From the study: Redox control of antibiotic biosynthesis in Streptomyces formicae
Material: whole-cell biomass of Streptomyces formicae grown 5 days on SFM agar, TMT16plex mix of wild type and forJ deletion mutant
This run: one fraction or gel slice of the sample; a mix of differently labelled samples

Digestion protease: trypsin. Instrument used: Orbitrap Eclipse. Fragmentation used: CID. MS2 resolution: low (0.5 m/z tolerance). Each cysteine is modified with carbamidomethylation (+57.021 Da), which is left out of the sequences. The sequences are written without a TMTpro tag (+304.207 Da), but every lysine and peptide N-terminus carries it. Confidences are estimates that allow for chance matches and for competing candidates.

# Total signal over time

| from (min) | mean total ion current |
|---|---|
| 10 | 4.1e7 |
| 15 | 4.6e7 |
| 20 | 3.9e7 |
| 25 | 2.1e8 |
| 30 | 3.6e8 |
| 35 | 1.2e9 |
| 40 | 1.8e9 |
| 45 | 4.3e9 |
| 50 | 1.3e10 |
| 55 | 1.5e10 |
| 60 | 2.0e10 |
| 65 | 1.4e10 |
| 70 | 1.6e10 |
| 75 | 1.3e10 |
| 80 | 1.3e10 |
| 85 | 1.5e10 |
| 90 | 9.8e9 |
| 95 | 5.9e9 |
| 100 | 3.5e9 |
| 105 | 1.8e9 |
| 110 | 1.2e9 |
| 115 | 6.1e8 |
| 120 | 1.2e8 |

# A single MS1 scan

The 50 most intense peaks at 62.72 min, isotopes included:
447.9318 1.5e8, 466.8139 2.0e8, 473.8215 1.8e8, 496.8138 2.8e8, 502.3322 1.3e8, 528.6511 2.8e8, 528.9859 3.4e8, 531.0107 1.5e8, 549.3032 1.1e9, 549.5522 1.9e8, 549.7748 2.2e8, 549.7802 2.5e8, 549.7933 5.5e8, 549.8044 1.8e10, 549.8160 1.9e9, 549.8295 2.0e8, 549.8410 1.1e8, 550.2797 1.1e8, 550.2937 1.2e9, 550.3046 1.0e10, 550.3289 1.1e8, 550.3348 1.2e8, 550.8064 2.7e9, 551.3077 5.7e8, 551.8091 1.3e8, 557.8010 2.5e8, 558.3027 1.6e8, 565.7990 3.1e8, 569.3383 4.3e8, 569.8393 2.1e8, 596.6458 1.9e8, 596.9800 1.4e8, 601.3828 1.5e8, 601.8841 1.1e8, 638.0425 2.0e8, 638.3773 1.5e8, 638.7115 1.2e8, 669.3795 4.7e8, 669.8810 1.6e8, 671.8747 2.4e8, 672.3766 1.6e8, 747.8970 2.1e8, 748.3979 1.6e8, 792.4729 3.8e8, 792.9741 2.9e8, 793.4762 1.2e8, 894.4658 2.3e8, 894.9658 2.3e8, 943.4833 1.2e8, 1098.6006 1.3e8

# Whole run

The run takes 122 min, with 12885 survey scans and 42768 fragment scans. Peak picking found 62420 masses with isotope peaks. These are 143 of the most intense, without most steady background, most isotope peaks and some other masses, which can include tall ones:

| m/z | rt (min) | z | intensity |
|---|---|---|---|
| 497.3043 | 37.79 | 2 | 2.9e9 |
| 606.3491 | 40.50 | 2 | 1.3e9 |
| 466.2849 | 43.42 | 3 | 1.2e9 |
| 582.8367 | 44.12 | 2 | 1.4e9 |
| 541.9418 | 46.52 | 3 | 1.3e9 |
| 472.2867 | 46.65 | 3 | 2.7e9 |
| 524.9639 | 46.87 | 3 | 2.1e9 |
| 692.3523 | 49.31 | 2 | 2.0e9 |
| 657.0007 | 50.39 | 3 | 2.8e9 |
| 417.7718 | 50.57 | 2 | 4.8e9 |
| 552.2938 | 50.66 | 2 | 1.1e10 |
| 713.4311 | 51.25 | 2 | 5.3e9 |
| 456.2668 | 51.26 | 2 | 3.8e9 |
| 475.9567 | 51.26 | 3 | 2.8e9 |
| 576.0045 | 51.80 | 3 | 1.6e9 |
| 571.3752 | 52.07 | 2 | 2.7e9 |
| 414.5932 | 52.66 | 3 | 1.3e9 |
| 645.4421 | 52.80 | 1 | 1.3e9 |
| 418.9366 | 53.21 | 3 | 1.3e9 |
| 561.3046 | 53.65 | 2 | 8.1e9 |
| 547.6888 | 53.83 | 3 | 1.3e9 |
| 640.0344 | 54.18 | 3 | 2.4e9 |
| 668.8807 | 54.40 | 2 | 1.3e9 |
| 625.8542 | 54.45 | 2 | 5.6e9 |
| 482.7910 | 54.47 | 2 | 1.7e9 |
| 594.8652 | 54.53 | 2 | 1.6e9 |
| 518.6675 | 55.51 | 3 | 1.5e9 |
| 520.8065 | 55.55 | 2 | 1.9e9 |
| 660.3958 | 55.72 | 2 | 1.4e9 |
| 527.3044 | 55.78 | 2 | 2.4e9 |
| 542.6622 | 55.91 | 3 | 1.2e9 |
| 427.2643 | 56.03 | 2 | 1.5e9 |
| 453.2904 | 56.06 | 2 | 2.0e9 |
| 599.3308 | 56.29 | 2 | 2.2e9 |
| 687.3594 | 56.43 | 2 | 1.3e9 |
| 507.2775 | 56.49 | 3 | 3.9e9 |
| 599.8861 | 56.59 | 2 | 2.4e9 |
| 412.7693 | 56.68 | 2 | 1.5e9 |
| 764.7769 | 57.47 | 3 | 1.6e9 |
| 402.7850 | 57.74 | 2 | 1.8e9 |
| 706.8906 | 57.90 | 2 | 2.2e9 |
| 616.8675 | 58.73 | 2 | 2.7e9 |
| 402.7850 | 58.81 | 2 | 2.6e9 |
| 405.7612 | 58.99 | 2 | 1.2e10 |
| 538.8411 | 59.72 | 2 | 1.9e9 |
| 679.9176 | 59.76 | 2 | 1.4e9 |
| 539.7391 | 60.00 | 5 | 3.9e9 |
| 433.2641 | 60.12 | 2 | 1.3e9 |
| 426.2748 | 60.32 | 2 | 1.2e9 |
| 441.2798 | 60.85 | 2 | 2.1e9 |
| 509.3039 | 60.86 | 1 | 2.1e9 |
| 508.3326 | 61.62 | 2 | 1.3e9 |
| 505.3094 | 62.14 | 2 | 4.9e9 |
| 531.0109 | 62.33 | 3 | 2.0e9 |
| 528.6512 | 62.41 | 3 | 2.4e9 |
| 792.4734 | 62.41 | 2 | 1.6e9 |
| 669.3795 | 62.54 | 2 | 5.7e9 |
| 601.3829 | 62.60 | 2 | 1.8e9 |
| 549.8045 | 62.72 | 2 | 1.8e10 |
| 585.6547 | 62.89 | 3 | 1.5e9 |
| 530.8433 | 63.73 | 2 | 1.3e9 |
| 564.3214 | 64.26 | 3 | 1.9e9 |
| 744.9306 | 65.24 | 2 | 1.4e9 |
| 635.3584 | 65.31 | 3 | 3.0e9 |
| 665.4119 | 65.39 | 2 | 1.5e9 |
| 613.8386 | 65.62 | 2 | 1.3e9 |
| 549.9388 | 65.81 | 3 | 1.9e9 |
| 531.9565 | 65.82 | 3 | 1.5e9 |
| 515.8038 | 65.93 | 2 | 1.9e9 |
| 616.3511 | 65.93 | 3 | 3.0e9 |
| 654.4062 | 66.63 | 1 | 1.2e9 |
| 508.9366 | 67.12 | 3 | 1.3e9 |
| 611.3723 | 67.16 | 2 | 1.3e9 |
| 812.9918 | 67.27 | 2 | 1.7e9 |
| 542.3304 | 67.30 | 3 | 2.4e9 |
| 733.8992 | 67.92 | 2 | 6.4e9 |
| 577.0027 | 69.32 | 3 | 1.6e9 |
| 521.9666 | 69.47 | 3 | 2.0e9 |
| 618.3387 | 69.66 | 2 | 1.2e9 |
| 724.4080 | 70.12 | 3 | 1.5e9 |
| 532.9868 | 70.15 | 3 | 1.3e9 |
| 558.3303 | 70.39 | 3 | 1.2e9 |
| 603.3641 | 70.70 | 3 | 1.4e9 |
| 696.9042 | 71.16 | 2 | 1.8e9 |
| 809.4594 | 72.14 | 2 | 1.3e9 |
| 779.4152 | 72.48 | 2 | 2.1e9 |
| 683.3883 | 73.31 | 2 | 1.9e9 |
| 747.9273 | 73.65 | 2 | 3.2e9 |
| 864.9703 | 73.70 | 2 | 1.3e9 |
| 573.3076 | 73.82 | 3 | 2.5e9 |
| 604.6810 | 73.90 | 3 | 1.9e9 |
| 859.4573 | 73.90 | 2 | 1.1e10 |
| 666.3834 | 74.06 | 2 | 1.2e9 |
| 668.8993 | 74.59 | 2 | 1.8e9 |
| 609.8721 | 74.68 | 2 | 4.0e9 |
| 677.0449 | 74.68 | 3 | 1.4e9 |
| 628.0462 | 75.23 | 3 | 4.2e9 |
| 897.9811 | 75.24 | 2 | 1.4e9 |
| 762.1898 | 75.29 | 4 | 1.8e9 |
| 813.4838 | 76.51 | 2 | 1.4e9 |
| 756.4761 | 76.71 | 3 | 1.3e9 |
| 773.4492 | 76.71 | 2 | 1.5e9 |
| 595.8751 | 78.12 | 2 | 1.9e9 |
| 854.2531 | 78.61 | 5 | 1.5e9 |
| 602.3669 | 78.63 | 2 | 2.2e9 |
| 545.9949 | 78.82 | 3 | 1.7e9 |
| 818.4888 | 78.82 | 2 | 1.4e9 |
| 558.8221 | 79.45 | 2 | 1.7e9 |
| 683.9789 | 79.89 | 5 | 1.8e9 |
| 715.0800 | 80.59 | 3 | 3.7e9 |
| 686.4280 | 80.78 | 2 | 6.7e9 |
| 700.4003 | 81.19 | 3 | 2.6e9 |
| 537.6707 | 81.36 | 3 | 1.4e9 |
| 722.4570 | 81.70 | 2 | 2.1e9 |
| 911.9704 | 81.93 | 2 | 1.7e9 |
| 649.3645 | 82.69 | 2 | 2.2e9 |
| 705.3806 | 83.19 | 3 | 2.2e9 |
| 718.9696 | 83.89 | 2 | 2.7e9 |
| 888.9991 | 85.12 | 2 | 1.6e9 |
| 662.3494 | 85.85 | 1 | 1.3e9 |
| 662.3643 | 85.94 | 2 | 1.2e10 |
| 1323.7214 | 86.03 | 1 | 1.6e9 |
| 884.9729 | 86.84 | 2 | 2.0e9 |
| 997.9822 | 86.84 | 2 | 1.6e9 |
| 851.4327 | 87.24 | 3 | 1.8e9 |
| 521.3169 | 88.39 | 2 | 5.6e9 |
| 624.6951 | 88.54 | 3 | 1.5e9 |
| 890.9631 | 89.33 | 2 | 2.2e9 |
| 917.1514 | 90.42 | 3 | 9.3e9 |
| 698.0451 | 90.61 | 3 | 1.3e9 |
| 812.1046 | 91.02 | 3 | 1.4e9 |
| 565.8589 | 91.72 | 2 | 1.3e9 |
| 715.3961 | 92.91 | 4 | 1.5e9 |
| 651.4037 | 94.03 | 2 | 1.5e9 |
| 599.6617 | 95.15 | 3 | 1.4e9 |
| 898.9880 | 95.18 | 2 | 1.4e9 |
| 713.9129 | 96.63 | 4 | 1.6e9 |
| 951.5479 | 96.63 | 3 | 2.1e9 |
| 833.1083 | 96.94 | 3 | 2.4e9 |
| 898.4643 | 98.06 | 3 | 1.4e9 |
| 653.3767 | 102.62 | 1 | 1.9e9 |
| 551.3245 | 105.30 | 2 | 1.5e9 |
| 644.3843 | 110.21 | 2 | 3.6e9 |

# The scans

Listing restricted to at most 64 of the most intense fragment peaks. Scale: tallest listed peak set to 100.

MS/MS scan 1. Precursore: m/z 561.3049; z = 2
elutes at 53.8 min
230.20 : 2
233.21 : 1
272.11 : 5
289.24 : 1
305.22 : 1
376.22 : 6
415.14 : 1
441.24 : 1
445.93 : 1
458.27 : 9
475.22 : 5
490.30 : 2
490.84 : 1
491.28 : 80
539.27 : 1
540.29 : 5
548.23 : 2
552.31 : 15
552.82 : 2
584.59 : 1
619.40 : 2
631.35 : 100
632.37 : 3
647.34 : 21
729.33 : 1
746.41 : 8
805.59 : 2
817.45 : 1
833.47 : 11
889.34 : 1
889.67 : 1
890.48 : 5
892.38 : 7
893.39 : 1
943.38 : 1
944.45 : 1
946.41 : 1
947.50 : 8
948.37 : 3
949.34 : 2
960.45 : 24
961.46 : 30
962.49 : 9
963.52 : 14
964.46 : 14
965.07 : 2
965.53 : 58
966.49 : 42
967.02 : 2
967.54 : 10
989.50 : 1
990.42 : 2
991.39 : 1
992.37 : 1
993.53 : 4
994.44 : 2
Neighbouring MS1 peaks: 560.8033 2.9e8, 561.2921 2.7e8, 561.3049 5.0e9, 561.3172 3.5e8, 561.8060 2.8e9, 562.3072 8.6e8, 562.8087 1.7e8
Putative peptide: ADGVWGGR 0.99
From: Probable subtilase-type protease inhibitor (sti, A0A291Q0S2)
Interpreted peaks:
- y4, 475.22
- y6, 631.35
- y7, 746.41
- b1, 376.22
- b2, 491.28
- b3, 548.23
- b4, 647.34
- b5, 833.47
- b6, 890.48
- b7, 947.50
- y3-NH3, 272.11
- y4-NH3, 458.27
- a4, 619.40
- parent-H2O++, 552.31
- y6 isotope, 632.37
- b7 isotope, 948.37

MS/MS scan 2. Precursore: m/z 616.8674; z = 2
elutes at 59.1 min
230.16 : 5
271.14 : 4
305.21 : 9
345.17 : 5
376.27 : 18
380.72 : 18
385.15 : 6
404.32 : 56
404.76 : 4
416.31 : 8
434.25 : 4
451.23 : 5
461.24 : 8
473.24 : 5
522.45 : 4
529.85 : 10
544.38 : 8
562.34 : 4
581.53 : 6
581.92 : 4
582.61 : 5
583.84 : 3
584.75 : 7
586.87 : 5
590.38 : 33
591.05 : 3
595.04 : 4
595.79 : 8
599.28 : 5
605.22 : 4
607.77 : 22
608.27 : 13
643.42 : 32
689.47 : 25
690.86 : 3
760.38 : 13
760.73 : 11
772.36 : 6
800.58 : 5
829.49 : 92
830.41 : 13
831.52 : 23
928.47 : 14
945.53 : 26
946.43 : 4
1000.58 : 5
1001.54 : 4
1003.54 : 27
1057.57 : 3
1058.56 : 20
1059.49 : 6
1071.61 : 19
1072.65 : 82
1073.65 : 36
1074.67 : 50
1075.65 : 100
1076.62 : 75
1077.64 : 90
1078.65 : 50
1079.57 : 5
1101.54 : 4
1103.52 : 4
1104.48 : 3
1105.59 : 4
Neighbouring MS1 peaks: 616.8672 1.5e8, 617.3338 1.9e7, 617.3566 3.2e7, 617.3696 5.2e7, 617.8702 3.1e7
Putative peptide: VGEVAANIR 0.99
From: Large ribosomal subunit protein uL6 (rplF, A0A291QE32)
Interpreted peaks:
- y4, 473.24
- y5, 544.38
- y6, 643.42
- y7, 772.36
- y8, 829.49
- b1, 404.32
- b2, 461.24
- b3, 590.38
- b4, 689.47
- b5, 760.38
- b6, 831.52
- b7, 945.53
- b8, 1058.56
- y2-NH3, 271.14
- b7-NH3, 928.47
- a1, 376.27
- a3, 562.34
- parent-H2O++, 607.77
- y8 isotope, 830.41
- b7 isotope, 946.43
- b8 isotope, 1059.49

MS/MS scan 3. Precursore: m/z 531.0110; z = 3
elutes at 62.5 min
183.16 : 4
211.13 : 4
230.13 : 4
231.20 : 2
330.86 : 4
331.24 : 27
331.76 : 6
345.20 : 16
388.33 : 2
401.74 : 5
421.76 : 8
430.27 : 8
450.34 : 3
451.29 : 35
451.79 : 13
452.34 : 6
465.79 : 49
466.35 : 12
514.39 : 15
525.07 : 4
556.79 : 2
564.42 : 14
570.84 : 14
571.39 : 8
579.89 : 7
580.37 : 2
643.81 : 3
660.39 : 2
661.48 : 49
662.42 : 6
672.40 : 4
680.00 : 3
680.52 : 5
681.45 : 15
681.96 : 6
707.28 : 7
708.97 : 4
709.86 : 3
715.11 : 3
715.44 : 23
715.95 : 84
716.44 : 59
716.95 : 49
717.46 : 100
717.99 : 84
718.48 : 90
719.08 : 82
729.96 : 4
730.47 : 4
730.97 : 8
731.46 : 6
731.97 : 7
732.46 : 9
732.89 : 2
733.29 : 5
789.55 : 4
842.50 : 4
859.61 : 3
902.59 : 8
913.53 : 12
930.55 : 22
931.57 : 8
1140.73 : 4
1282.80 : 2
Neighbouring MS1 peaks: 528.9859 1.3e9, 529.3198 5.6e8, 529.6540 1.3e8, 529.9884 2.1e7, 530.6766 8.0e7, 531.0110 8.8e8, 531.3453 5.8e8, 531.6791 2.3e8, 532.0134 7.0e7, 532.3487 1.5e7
Putative peptide: RVELGAPIK 0.99
From: Large ribosomal subunit protein bL9 (rplI, A0A291QBQ0)
Interpreted peaks:
- y1, 451.29
- y2, 564.42
- y3, 661.48
- y3++, 331.24
- y4, 732.46
- y5, 789.55
- y6, 902.59
- y6++, 451.79
- b3++, 345.20
- b4++, 401.74
- b5, 859.61
- b5++, 430.27
- b6, 930.55
- b6++, 465.79
- b7++, 514.39
- b8, 1140.73
- b8++, 570.84
- y4-NH3, 715.44
- b3-NH3, 672.40
- b5-NH3, 842.50
- b6-NH3, 913.53
- b5-NH3++ or b5-H2O++, 421.76
- y3 isotope, 662.42
- b6 isotope, 931.57

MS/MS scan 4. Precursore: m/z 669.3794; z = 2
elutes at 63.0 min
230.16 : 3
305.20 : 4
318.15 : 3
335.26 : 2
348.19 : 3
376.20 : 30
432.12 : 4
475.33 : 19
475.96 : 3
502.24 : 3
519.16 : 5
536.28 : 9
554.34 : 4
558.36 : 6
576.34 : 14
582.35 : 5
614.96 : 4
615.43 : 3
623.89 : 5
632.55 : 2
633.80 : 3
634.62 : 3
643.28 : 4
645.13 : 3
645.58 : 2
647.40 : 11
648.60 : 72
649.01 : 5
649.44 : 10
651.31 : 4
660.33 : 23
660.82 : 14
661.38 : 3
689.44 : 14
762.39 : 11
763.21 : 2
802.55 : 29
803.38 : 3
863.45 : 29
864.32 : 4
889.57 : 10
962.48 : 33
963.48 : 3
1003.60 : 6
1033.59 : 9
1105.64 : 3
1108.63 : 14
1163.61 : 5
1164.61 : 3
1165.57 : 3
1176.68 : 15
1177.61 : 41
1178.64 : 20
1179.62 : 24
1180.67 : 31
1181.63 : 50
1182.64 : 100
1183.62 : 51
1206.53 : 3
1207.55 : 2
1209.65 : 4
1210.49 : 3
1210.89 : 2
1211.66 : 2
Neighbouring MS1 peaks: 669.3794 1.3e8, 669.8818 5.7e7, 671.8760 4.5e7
Putative peptide: AVTILSNCR 0.99
From: O-methyltransferase, family 2 (KY5_6801, A0A291QJB7)
Interpreted peaks:
- y2, 335.26
- y4, 536.28
- y6, 762.39
- y7, 863.45
- y8, 962.48
- b1, 376.20
- b2, 475.33
- b3, 576.34
- b4, 689.44
- b5, 802.55
- b6, 889.57
- b7, 1003.60
- b8, 1163.61
- y2-NH3, 318.15
- y4-NH3, 519.16
- b3-H2O, 558.36
- a1, 348.19
- parent-H2O++, 660.33
- y6 isotope, 763.21
- b5 isotope, 803.38
- y7 isotope, 864.32
- y8 isotope, 963.48
- b8 isotope, 1164.61

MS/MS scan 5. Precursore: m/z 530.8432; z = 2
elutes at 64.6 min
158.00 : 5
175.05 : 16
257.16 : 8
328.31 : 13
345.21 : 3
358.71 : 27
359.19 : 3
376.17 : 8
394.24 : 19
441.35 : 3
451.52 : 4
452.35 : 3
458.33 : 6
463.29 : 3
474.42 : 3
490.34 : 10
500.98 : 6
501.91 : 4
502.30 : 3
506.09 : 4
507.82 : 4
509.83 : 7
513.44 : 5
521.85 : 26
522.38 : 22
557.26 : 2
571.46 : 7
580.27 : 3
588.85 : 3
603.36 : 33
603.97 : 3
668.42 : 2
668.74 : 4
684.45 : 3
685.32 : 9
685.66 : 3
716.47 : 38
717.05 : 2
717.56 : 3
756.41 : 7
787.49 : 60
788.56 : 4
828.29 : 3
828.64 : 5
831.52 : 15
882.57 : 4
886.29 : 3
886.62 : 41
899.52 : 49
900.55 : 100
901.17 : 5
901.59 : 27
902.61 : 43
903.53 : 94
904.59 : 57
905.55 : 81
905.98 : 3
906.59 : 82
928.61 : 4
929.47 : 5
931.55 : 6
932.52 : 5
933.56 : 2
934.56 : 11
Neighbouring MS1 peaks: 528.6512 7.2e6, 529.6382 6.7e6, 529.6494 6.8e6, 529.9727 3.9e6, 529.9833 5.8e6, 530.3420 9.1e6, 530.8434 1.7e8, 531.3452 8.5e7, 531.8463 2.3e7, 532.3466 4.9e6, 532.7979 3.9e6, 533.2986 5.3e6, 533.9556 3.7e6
Putative peptide: ANILAVR 0.99
From: Neopullulanase / Maltodextrin glucosidase (KY5_2221c, A0A291Q692)
Interpreted peaks:
- y1, 175.05
- y3, 345.21
- y4, 458.33
- y5, 571.46
- y6, 685.32
- b1, 376.17
- b2, 490.34
- b3, 603.36
- b4, 716.47
- b5, 787.49
- b6, 886.62
- y1-NH3, 158.00
- y2-NH3, 257.16
- y3-NH3, 328.31
- y4-NH3, 441.35
- y6-NH3, 668.42
- parent-H2O++, 521.85
- b5 isotope, 788.56

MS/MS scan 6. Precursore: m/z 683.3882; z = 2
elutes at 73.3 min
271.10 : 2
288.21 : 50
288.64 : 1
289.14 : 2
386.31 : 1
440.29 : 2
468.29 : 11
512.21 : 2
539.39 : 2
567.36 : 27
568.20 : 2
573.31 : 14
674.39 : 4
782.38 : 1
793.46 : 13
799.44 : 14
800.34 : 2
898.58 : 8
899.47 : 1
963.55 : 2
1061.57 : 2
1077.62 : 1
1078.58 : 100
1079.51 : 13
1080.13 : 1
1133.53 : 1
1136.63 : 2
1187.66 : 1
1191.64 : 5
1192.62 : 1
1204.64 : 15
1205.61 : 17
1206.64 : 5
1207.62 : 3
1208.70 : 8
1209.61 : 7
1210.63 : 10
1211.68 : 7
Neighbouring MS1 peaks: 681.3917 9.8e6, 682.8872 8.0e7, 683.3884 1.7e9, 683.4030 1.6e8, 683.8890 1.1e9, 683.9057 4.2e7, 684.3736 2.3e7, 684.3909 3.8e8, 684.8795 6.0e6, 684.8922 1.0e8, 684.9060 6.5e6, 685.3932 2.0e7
Putative peptide: YVPEGLDLR 0.99
From: Phytase-like domain-containing protein (KY5_0552, A0A291Q1F8)
Interpreted peaks:
- y2, 288.21
- y5, 573.31
- y7, 799.44
- y8, 898.58
- b1, 468.29
- b2, 567.36
- b4, 793.46
- b6, 963.55
- b7, 1078.58
- b8, 1191.64
- y2-NH3, 271.10
- b7-NH3, 1061.57
- a1, 440.29
- a2, 539.39
- parent-H2O++, 674.39
- b2 isotope, 568.20
- y7 isotope, 800.34
- y8 isotope, 899.47
- b7 isotope, 1079.51
- b8 isotope, 1192.62

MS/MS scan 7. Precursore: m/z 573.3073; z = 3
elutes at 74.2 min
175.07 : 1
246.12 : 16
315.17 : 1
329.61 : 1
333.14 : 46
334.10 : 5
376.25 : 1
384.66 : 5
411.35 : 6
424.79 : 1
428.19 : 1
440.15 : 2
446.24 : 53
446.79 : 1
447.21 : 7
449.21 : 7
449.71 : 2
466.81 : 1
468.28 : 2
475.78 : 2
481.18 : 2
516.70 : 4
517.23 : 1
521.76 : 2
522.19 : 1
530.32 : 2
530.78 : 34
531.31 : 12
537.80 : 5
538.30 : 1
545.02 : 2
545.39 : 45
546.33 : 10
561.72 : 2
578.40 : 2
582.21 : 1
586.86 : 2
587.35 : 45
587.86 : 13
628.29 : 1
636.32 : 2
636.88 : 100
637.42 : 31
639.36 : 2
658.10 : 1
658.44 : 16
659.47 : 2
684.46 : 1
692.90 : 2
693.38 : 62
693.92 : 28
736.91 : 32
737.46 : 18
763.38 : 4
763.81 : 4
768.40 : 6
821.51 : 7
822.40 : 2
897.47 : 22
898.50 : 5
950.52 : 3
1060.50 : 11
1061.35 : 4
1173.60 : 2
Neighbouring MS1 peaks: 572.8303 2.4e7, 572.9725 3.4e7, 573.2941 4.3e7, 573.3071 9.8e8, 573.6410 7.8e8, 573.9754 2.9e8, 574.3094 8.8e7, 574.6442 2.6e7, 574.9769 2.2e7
Putative peptide: YNGEEYLVLSAR 0.99
From: Co-chaperonin GroES (groES, A0A291QE72)
Interpreted peaks:
- y2, 246.12
- y3, 333.14
- y4, 446.24
- y5, 545.39
- y6, 658.44
- y7, 821.51
- y7++, 411.35
- y8, 950.52
- y8++, 475.78
- b1, 468.28
- b3, 639.36
- b4, 768.40
- b5, 897.47
- b6, 1060.50
- b6++, 530.78
- b7, 1173.60
- b7++, 587.35
- b8++, 636.88
- b9++, 693.38
- b10++, 736.91
- b6-H2O++, 521.76
- b11-H2O++, 763.38
- y5 isotope, 546.33
- y6 isotope, 659.47
- y7 isotope, 822.40
- b5 isotope, 898.50
- b6 isotope, 1061.35

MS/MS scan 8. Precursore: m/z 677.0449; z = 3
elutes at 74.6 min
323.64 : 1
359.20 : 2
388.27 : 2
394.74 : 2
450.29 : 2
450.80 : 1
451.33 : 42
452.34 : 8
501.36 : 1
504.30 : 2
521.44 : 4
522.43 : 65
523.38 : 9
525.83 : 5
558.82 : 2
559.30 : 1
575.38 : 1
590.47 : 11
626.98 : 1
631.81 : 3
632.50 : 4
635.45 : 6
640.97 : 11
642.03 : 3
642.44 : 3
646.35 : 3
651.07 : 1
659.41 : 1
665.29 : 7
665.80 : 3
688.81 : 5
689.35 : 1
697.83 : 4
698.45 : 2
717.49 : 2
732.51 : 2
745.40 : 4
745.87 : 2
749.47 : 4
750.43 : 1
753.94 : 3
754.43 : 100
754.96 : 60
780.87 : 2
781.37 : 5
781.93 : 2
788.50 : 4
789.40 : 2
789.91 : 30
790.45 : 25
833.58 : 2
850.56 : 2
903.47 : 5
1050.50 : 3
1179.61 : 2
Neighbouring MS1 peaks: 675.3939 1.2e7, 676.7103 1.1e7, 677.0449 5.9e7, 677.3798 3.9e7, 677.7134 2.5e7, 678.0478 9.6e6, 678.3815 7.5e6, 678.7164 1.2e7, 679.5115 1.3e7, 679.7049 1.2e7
Putative peptide: AAQAAADFETNLAK 0.99
From: Putative cellulose-binding protein (KY5_5514c, A0A291QFZ4)
Interpreted peaks:
- y1, 451.33
- y2, 522.43
- y3, 635.45
- y4, 749.47
- y5, 850.56
- b3, 575.38
- b4, 646.35
- b5, 717.49
- b6, 788.50
- b7, 903.47
- b8, 1050.50
- b8++, 525.83
- b9, 1179.61
- b9++, 590.47
- b10++, 640.97
- b11++, 697.83
- b12++, 754.43
- b13++, 789.91
- y5-NH3, 833.58
- b10-H2O++, 631.81
- b11-H2O++, 688.81
- b12-H2O++, 745.40
- y2 isotope, 523.38
- y4 isotope, 750.43
- b6 isotope, 789.40

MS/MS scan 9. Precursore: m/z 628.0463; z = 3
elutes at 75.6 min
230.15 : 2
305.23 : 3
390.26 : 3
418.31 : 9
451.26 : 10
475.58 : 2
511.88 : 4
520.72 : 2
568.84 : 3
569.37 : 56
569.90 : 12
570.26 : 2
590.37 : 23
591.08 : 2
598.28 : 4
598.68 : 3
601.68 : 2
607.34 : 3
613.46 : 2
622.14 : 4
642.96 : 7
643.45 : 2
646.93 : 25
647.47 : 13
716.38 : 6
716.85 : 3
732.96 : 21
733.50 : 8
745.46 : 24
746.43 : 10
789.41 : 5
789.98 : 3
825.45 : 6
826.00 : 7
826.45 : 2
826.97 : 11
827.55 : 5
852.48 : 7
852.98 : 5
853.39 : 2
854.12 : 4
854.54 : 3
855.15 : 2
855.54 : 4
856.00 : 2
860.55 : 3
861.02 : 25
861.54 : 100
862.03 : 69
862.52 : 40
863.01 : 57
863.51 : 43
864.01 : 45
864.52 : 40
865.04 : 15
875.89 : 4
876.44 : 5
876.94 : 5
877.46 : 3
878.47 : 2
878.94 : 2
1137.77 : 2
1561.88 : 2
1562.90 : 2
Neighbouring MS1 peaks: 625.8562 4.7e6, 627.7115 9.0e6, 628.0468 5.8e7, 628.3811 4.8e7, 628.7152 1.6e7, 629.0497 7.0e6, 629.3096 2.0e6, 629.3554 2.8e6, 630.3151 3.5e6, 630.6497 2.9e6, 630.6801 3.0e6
Putative peptide: IGDKDFFK 0.99
From: Aminopeptidase N (KY5_5634, A0A291QGC1)
Interpreted peaks:
- y1, 451.26
- y2, 598.28
- y3, 745.46
- y4, 860.55
- y5++, 646.93
- y7++, 732.96
- b1, 418.31
- b3, 590.37
- b4++, 511.88
- b5, 1137.77
- b5++, 569.37
- b6++, 642.96
- b7++, 716.38
- a1, 390.26
- parent-H2O+++, 622.14
- y3 isotope, 746.43

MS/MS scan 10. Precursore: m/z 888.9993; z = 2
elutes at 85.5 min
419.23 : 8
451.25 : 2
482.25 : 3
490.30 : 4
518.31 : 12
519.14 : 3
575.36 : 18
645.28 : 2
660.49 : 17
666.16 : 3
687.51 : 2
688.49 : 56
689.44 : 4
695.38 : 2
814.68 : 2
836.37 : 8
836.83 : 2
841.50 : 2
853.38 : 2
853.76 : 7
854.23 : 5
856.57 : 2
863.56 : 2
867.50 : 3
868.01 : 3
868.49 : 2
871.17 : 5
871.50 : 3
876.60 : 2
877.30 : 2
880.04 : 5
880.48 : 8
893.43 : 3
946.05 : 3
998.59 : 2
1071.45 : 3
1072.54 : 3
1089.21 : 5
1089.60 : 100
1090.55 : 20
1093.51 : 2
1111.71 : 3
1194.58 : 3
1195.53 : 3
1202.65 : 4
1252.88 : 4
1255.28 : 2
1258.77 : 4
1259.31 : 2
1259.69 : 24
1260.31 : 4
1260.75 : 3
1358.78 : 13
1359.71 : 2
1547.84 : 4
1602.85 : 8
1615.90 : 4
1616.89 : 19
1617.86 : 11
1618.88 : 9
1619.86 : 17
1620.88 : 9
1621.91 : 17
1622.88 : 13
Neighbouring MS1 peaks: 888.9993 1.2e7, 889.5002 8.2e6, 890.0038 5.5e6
Putative peptide: NVGIPVGGLFSGAER 0.99
From: Aminopeptidase Y (Arg, Lys, Leu preference) (KY5_6276c, A0A291QII5)
Interpreted peaks:
- y8, 836.37
- y9, 893.43
- y11, 1089.60
- y12, 1202.65
- y13, 1259.69
- y14, 1358.78
- b1, 419.23
- b2, 518.31
- b3, 575.36
- b4, 688.49
- b8, 998.59
- b9, 1111.71
- b10, 1258.77
- b14, 1602.85
- y11-NH3, 1072.54
- b6-NH3, 867.50
- a2, 490.30
- a4, 660.49
- a6, 856.57
- parent-H2O++, 880.04
- b4 isotope, 689.44
- y11 isotope, 1090.55
- y14 isotope, 1359.71

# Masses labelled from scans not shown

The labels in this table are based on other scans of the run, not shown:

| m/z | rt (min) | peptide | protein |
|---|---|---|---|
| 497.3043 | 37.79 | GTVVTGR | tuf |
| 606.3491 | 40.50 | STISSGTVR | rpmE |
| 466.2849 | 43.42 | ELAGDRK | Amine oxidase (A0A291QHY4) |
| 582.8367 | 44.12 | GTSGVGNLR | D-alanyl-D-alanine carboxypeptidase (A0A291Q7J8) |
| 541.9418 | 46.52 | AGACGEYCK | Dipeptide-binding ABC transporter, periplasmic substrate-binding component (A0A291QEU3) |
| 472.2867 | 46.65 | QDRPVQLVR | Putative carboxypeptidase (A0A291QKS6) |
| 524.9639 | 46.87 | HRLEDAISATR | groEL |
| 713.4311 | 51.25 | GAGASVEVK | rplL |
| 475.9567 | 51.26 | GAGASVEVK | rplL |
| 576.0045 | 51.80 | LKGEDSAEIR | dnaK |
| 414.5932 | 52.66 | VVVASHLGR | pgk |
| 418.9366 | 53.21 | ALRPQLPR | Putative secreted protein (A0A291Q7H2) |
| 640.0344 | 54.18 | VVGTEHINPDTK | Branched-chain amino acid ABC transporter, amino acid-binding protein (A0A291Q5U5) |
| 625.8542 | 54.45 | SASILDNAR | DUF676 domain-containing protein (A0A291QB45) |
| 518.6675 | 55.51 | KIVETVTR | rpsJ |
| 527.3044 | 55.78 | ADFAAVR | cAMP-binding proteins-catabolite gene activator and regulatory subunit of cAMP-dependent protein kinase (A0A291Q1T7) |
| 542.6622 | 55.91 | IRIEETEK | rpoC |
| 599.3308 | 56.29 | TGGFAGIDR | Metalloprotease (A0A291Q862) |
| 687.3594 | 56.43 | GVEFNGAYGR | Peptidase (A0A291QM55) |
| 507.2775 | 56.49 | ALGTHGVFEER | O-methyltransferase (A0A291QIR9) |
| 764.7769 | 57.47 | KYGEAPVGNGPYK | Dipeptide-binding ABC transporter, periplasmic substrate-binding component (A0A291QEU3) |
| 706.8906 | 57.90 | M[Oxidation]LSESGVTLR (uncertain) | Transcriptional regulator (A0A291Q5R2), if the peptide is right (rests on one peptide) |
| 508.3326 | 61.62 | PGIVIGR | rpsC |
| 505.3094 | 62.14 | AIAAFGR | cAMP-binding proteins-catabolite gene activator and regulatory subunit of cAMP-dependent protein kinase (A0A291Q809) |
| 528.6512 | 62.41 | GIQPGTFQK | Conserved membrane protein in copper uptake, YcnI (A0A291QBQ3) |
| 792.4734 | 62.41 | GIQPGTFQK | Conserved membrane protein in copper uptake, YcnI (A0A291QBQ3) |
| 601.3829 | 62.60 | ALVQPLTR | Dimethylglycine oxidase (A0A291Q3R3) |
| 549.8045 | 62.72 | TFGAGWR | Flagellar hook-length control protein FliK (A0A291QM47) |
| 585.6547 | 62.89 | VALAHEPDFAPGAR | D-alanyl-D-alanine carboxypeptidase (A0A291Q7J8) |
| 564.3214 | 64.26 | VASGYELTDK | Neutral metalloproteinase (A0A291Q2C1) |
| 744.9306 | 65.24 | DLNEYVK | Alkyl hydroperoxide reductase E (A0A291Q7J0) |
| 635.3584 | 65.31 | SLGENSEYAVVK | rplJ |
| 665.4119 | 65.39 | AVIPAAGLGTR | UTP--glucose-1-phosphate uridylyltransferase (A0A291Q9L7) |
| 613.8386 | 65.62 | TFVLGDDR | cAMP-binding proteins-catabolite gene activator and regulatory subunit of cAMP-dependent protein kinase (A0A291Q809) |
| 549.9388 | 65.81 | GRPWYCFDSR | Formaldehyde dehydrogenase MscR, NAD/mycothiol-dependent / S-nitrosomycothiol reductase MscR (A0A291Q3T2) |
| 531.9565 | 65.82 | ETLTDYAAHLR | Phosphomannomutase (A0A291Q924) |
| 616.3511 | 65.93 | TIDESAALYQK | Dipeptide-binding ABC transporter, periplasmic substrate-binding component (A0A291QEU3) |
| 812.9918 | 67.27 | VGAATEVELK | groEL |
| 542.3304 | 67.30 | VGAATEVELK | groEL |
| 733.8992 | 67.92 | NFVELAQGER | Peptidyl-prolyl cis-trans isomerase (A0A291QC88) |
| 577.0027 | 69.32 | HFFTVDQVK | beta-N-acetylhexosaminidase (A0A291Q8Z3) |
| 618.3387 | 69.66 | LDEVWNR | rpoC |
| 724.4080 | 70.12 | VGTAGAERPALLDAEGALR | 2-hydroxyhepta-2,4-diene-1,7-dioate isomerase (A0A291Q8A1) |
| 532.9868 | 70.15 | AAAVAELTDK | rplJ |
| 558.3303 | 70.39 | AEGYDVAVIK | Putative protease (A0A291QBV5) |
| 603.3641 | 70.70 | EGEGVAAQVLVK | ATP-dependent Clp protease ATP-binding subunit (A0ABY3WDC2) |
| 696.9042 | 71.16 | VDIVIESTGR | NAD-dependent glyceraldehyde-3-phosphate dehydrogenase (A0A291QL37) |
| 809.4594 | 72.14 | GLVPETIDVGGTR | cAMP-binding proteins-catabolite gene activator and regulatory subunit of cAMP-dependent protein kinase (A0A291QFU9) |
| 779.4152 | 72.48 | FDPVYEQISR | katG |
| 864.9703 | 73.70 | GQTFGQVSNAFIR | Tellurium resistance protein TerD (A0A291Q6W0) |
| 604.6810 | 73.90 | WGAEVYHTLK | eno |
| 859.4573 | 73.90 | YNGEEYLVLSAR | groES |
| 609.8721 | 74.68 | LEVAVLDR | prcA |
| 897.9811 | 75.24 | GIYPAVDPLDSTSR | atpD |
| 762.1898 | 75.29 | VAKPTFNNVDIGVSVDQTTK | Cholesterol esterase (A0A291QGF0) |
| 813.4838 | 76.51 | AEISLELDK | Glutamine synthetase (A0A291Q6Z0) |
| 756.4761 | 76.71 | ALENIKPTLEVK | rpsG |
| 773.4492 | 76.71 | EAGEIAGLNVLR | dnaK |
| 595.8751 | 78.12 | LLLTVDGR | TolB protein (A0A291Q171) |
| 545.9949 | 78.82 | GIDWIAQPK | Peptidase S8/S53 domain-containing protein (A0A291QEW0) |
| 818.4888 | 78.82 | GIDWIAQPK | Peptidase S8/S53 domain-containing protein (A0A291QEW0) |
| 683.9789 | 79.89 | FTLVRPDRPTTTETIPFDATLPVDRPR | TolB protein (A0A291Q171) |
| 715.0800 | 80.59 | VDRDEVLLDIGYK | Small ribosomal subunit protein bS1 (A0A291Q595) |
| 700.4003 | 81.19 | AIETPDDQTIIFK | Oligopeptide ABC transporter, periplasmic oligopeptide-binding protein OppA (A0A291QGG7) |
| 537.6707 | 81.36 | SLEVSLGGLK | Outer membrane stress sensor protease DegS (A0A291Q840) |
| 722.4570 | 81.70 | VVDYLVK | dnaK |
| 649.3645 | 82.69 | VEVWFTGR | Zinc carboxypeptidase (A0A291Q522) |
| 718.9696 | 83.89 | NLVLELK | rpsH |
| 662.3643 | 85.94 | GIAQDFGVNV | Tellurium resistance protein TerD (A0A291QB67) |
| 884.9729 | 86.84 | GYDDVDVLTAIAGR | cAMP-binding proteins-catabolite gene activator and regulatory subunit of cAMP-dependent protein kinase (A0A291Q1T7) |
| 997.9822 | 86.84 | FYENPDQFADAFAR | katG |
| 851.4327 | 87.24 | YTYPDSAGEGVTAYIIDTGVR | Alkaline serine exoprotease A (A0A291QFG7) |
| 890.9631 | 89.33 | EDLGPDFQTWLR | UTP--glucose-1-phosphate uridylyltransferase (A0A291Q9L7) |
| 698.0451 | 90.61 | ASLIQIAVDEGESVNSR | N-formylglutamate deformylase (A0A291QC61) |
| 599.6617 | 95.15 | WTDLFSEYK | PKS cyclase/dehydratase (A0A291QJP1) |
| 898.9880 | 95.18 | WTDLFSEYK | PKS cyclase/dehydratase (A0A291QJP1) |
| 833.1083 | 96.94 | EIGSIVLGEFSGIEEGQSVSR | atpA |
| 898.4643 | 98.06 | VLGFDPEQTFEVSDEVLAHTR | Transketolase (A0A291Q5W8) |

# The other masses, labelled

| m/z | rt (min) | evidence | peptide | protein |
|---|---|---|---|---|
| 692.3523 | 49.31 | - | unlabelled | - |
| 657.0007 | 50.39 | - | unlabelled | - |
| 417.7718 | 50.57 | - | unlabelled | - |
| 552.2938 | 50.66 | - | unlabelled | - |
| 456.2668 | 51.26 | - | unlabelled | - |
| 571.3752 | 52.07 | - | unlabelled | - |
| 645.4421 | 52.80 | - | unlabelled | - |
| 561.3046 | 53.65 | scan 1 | ADGVWGGR | sti |
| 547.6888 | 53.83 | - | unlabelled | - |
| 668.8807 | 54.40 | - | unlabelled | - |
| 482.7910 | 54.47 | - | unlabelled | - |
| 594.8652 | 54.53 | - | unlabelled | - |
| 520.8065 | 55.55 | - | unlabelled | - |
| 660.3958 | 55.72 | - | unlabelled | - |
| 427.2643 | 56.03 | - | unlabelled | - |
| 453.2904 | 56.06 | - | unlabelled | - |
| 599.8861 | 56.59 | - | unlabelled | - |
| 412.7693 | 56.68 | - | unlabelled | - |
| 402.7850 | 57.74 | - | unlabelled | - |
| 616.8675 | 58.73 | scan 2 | VGEVAANIR | rplF |
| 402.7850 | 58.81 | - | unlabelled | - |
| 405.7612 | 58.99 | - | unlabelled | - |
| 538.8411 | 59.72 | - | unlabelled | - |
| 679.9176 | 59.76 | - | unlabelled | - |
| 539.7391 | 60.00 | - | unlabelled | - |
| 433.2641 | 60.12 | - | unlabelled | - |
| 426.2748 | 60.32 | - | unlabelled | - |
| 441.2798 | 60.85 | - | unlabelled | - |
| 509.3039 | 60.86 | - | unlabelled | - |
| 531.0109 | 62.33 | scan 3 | RVELGAPIK | rplI |
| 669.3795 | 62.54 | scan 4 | AVTILSNCR | O-methyltransferase, family 2 (A0A291QJB7) |
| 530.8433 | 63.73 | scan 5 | ANILAVR | Neopullulanase / Maltodextrin glucosidase (A0A291Q692) |
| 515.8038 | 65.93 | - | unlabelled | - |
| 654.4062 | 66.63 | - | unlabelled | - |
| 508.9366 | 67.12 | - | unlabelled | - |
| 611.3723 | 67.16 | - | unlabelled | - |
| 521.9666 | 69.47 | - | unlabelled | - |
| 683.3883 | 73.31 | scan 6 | YVPEGLDLR | Phytase-like domain-containing protein (A0A291Q1F8) |
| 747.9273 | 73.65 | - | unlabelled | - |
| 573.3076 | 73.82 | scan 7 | YNGEEYLVLSAR | groES |
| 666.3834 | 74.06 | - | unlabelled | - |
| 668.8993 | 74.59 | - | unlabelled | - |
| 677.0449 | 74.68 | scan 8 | AAQAAADFETNLAK | Putative cellulose-binding protein (A0A291QFZ4) |
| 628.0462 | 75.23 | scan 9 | IGDKDFFK | Aminopeptidase N (A0A291QGC1) |
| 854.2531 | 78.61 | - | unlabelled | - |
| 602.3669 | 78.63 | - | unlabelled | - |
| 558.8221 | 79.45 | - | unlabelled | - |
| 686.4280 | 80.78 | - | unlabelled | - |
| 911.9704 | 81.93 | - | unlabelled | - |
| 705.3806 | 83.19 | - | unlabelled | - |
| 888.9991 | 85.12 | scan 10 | NVGIPVGGLFSGAER | Aminopeptidase Y (Arg, Lys, Leu preference) (A0A291QII5) |
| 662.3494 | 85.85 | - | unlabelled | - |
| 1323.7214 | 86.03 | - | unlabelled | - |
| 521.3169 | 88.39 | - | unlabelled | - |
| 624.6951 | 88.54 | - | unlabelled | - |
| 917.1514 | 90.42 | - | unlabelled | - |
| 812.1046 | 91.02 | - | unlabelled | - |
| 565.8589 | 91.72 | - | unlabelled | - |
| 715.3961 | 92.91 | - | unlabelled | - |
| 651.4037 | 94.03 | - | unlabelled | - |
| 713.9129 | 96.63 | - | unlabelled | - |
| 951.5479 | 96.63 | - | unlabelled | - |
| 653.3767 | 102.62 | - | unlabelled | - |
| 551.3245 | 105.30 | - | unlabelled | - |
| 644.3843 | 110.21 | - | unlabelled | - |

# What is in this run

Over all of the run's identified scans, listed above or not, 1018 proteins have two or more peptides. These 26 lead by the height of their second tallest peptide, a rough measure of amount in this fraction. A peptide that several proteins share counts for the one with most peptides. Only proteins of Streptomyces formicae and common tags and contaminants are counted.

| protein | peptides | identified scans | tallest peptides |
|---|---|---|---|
| Tellurium resistance protein TerD (KY5_3687, A0A291QB67) | 19 | 148 | 1.2e10 2.9e9 5.5e8 |
| Small ribosomal subunit protein bS1 (KY5_1952c, A0A291Q595) | 9 | 25 | 3.7e9 2.3e9 8.8e7 |
| Chaperonin GroEL (groEL, A0A291QDT9) | 29 | 58 | 2.4e9 2.1e9 5.7e8 |
| cAMP-binding proteins-catabolite gene activator and regulatory subunit of cAMP-dependent protein kinase (KY5_0683, A0A291Q1T7) | 6 | 16 | 2.4e9 2.0e9 6.7e6 |
| TolB protein (KY5_0227c, A0A291Q171) | 16 | 57 | 1.9e9 1.8e9 9.7e8 |
| Chaperone protein DnaK (dnaK, A0A291QBS4) | 17 | 62 | 2.1e9 1.6e9 1.5e9 |
| Dipeptide-binding ABC transporter, periplasmic substrate-binding component (KY5_5211, A0A291QEU3) | 19 | 58 | 3.0e9 1.6e9 1.3e9 |
| Catalase-peroxidase (katG, A0A291Q0V3) | 10 | 41 | 2.1e9 1.6e9 1.2e9 |
| UTP--glucose-1-phosphate uridylyltransferase (KY5_3383c, A0A291Q9L7) | 5 | 16 | 2.2e9 1.5e9 3.7e8 |
| D-alanyl-D-alanine carboxypeptidase (KY5_2683c, A0A291Q7J8) | 4 | 14 | 1.5e9 1.4e9 7.8e7 |
| Large ribosomal subunit protein uL10 (rplJ, A0A291QDV6) | 8 | 22 | 3.0e9 1.3e9 7.6e8 |
| cAMP-binding proteins-catabolite gene activator and regulatory subunit of cAMP-dependent protein kinase (KY5_2744, A0A291Q809) | 7 | 20 | 4.9e9 1.3e9 3.8e7 |
| Alkaline serine exoprotease A (KY5_5185, A0A291QFG7) | 6 | 48 | 1.8e9 1.2e9 5.5e8 |
| Outer membrane stress sensor protease DegS (KY5_2774, A0A291Q840) | 20 | 40 | 1.4e9 1.2e9 3.3e8 |
| DNA-directed RNA polymerase subunit beta' (rpoC, A0A291QEE4) | 16 | 27 | 1.2e9 1.2e9 3.2e8 |
| Cholesterol esterase (KY5_5546, A0A291QGF0) | 6 | 19 | 1.8e9 1.2e9 2.4e8 |
| Glutamine synthetase (KY5_2186, A0A291Q6Z0) | 23 | 51 | 1.4e9 1.1e9 2.7e8 |
| Enolase (eno, A0A291Q9C5) | 13 | 42 | 1.9e9 1.1e9 1.5e8 |
| ATP-dependent Clp protease ATP-binding subunit (J4032_02715, A0ABY3WDC2) | 7 | 19 | 1.4e9 1.1e9 5.1e8 |
| Small ribosomal subunit protein uS3 (rpsC, A0ABY3WIY9) | 5 | 9 | 1.3e9 1.1e9 5.6e7 |
| Oligopeptide ABC transporter, periplasmic oligopeptide-binding protein OppA (KY5_5630, A0A291QGG7) | 16 | 48 | 2.6e9 9.7e8 1.5e8 |
| Transketolase (KY5_1859, A0A291Q5W8) | 6 | 16 | 1.4e9 9.6e8 4.4e8 |
| ATP synthase subunit alpha (atpA, A0A291QG55) | 9 | 48 | 2.4e9 9.0e8 4.0e8 |
| Branched-chain amino acid ABC transporter, amino acid-binding protein (KY5_1964, A0A291Q5U5) | 16 | 32 | 2.4e9 8.5e8 6.2e8 |
| Neutral metalloproteinase (KY5_0630c, A0A291Q2C1) | 9 | 22 | 1.9e9 8.5e8 5.8e8 |
| Ribose ABC transporter, periplasmic ribose-binding protein RbsB (KY5_6928, A0A291QKB2) | 5 | 11 | 9.5e8 8.4e8 1.6e8 |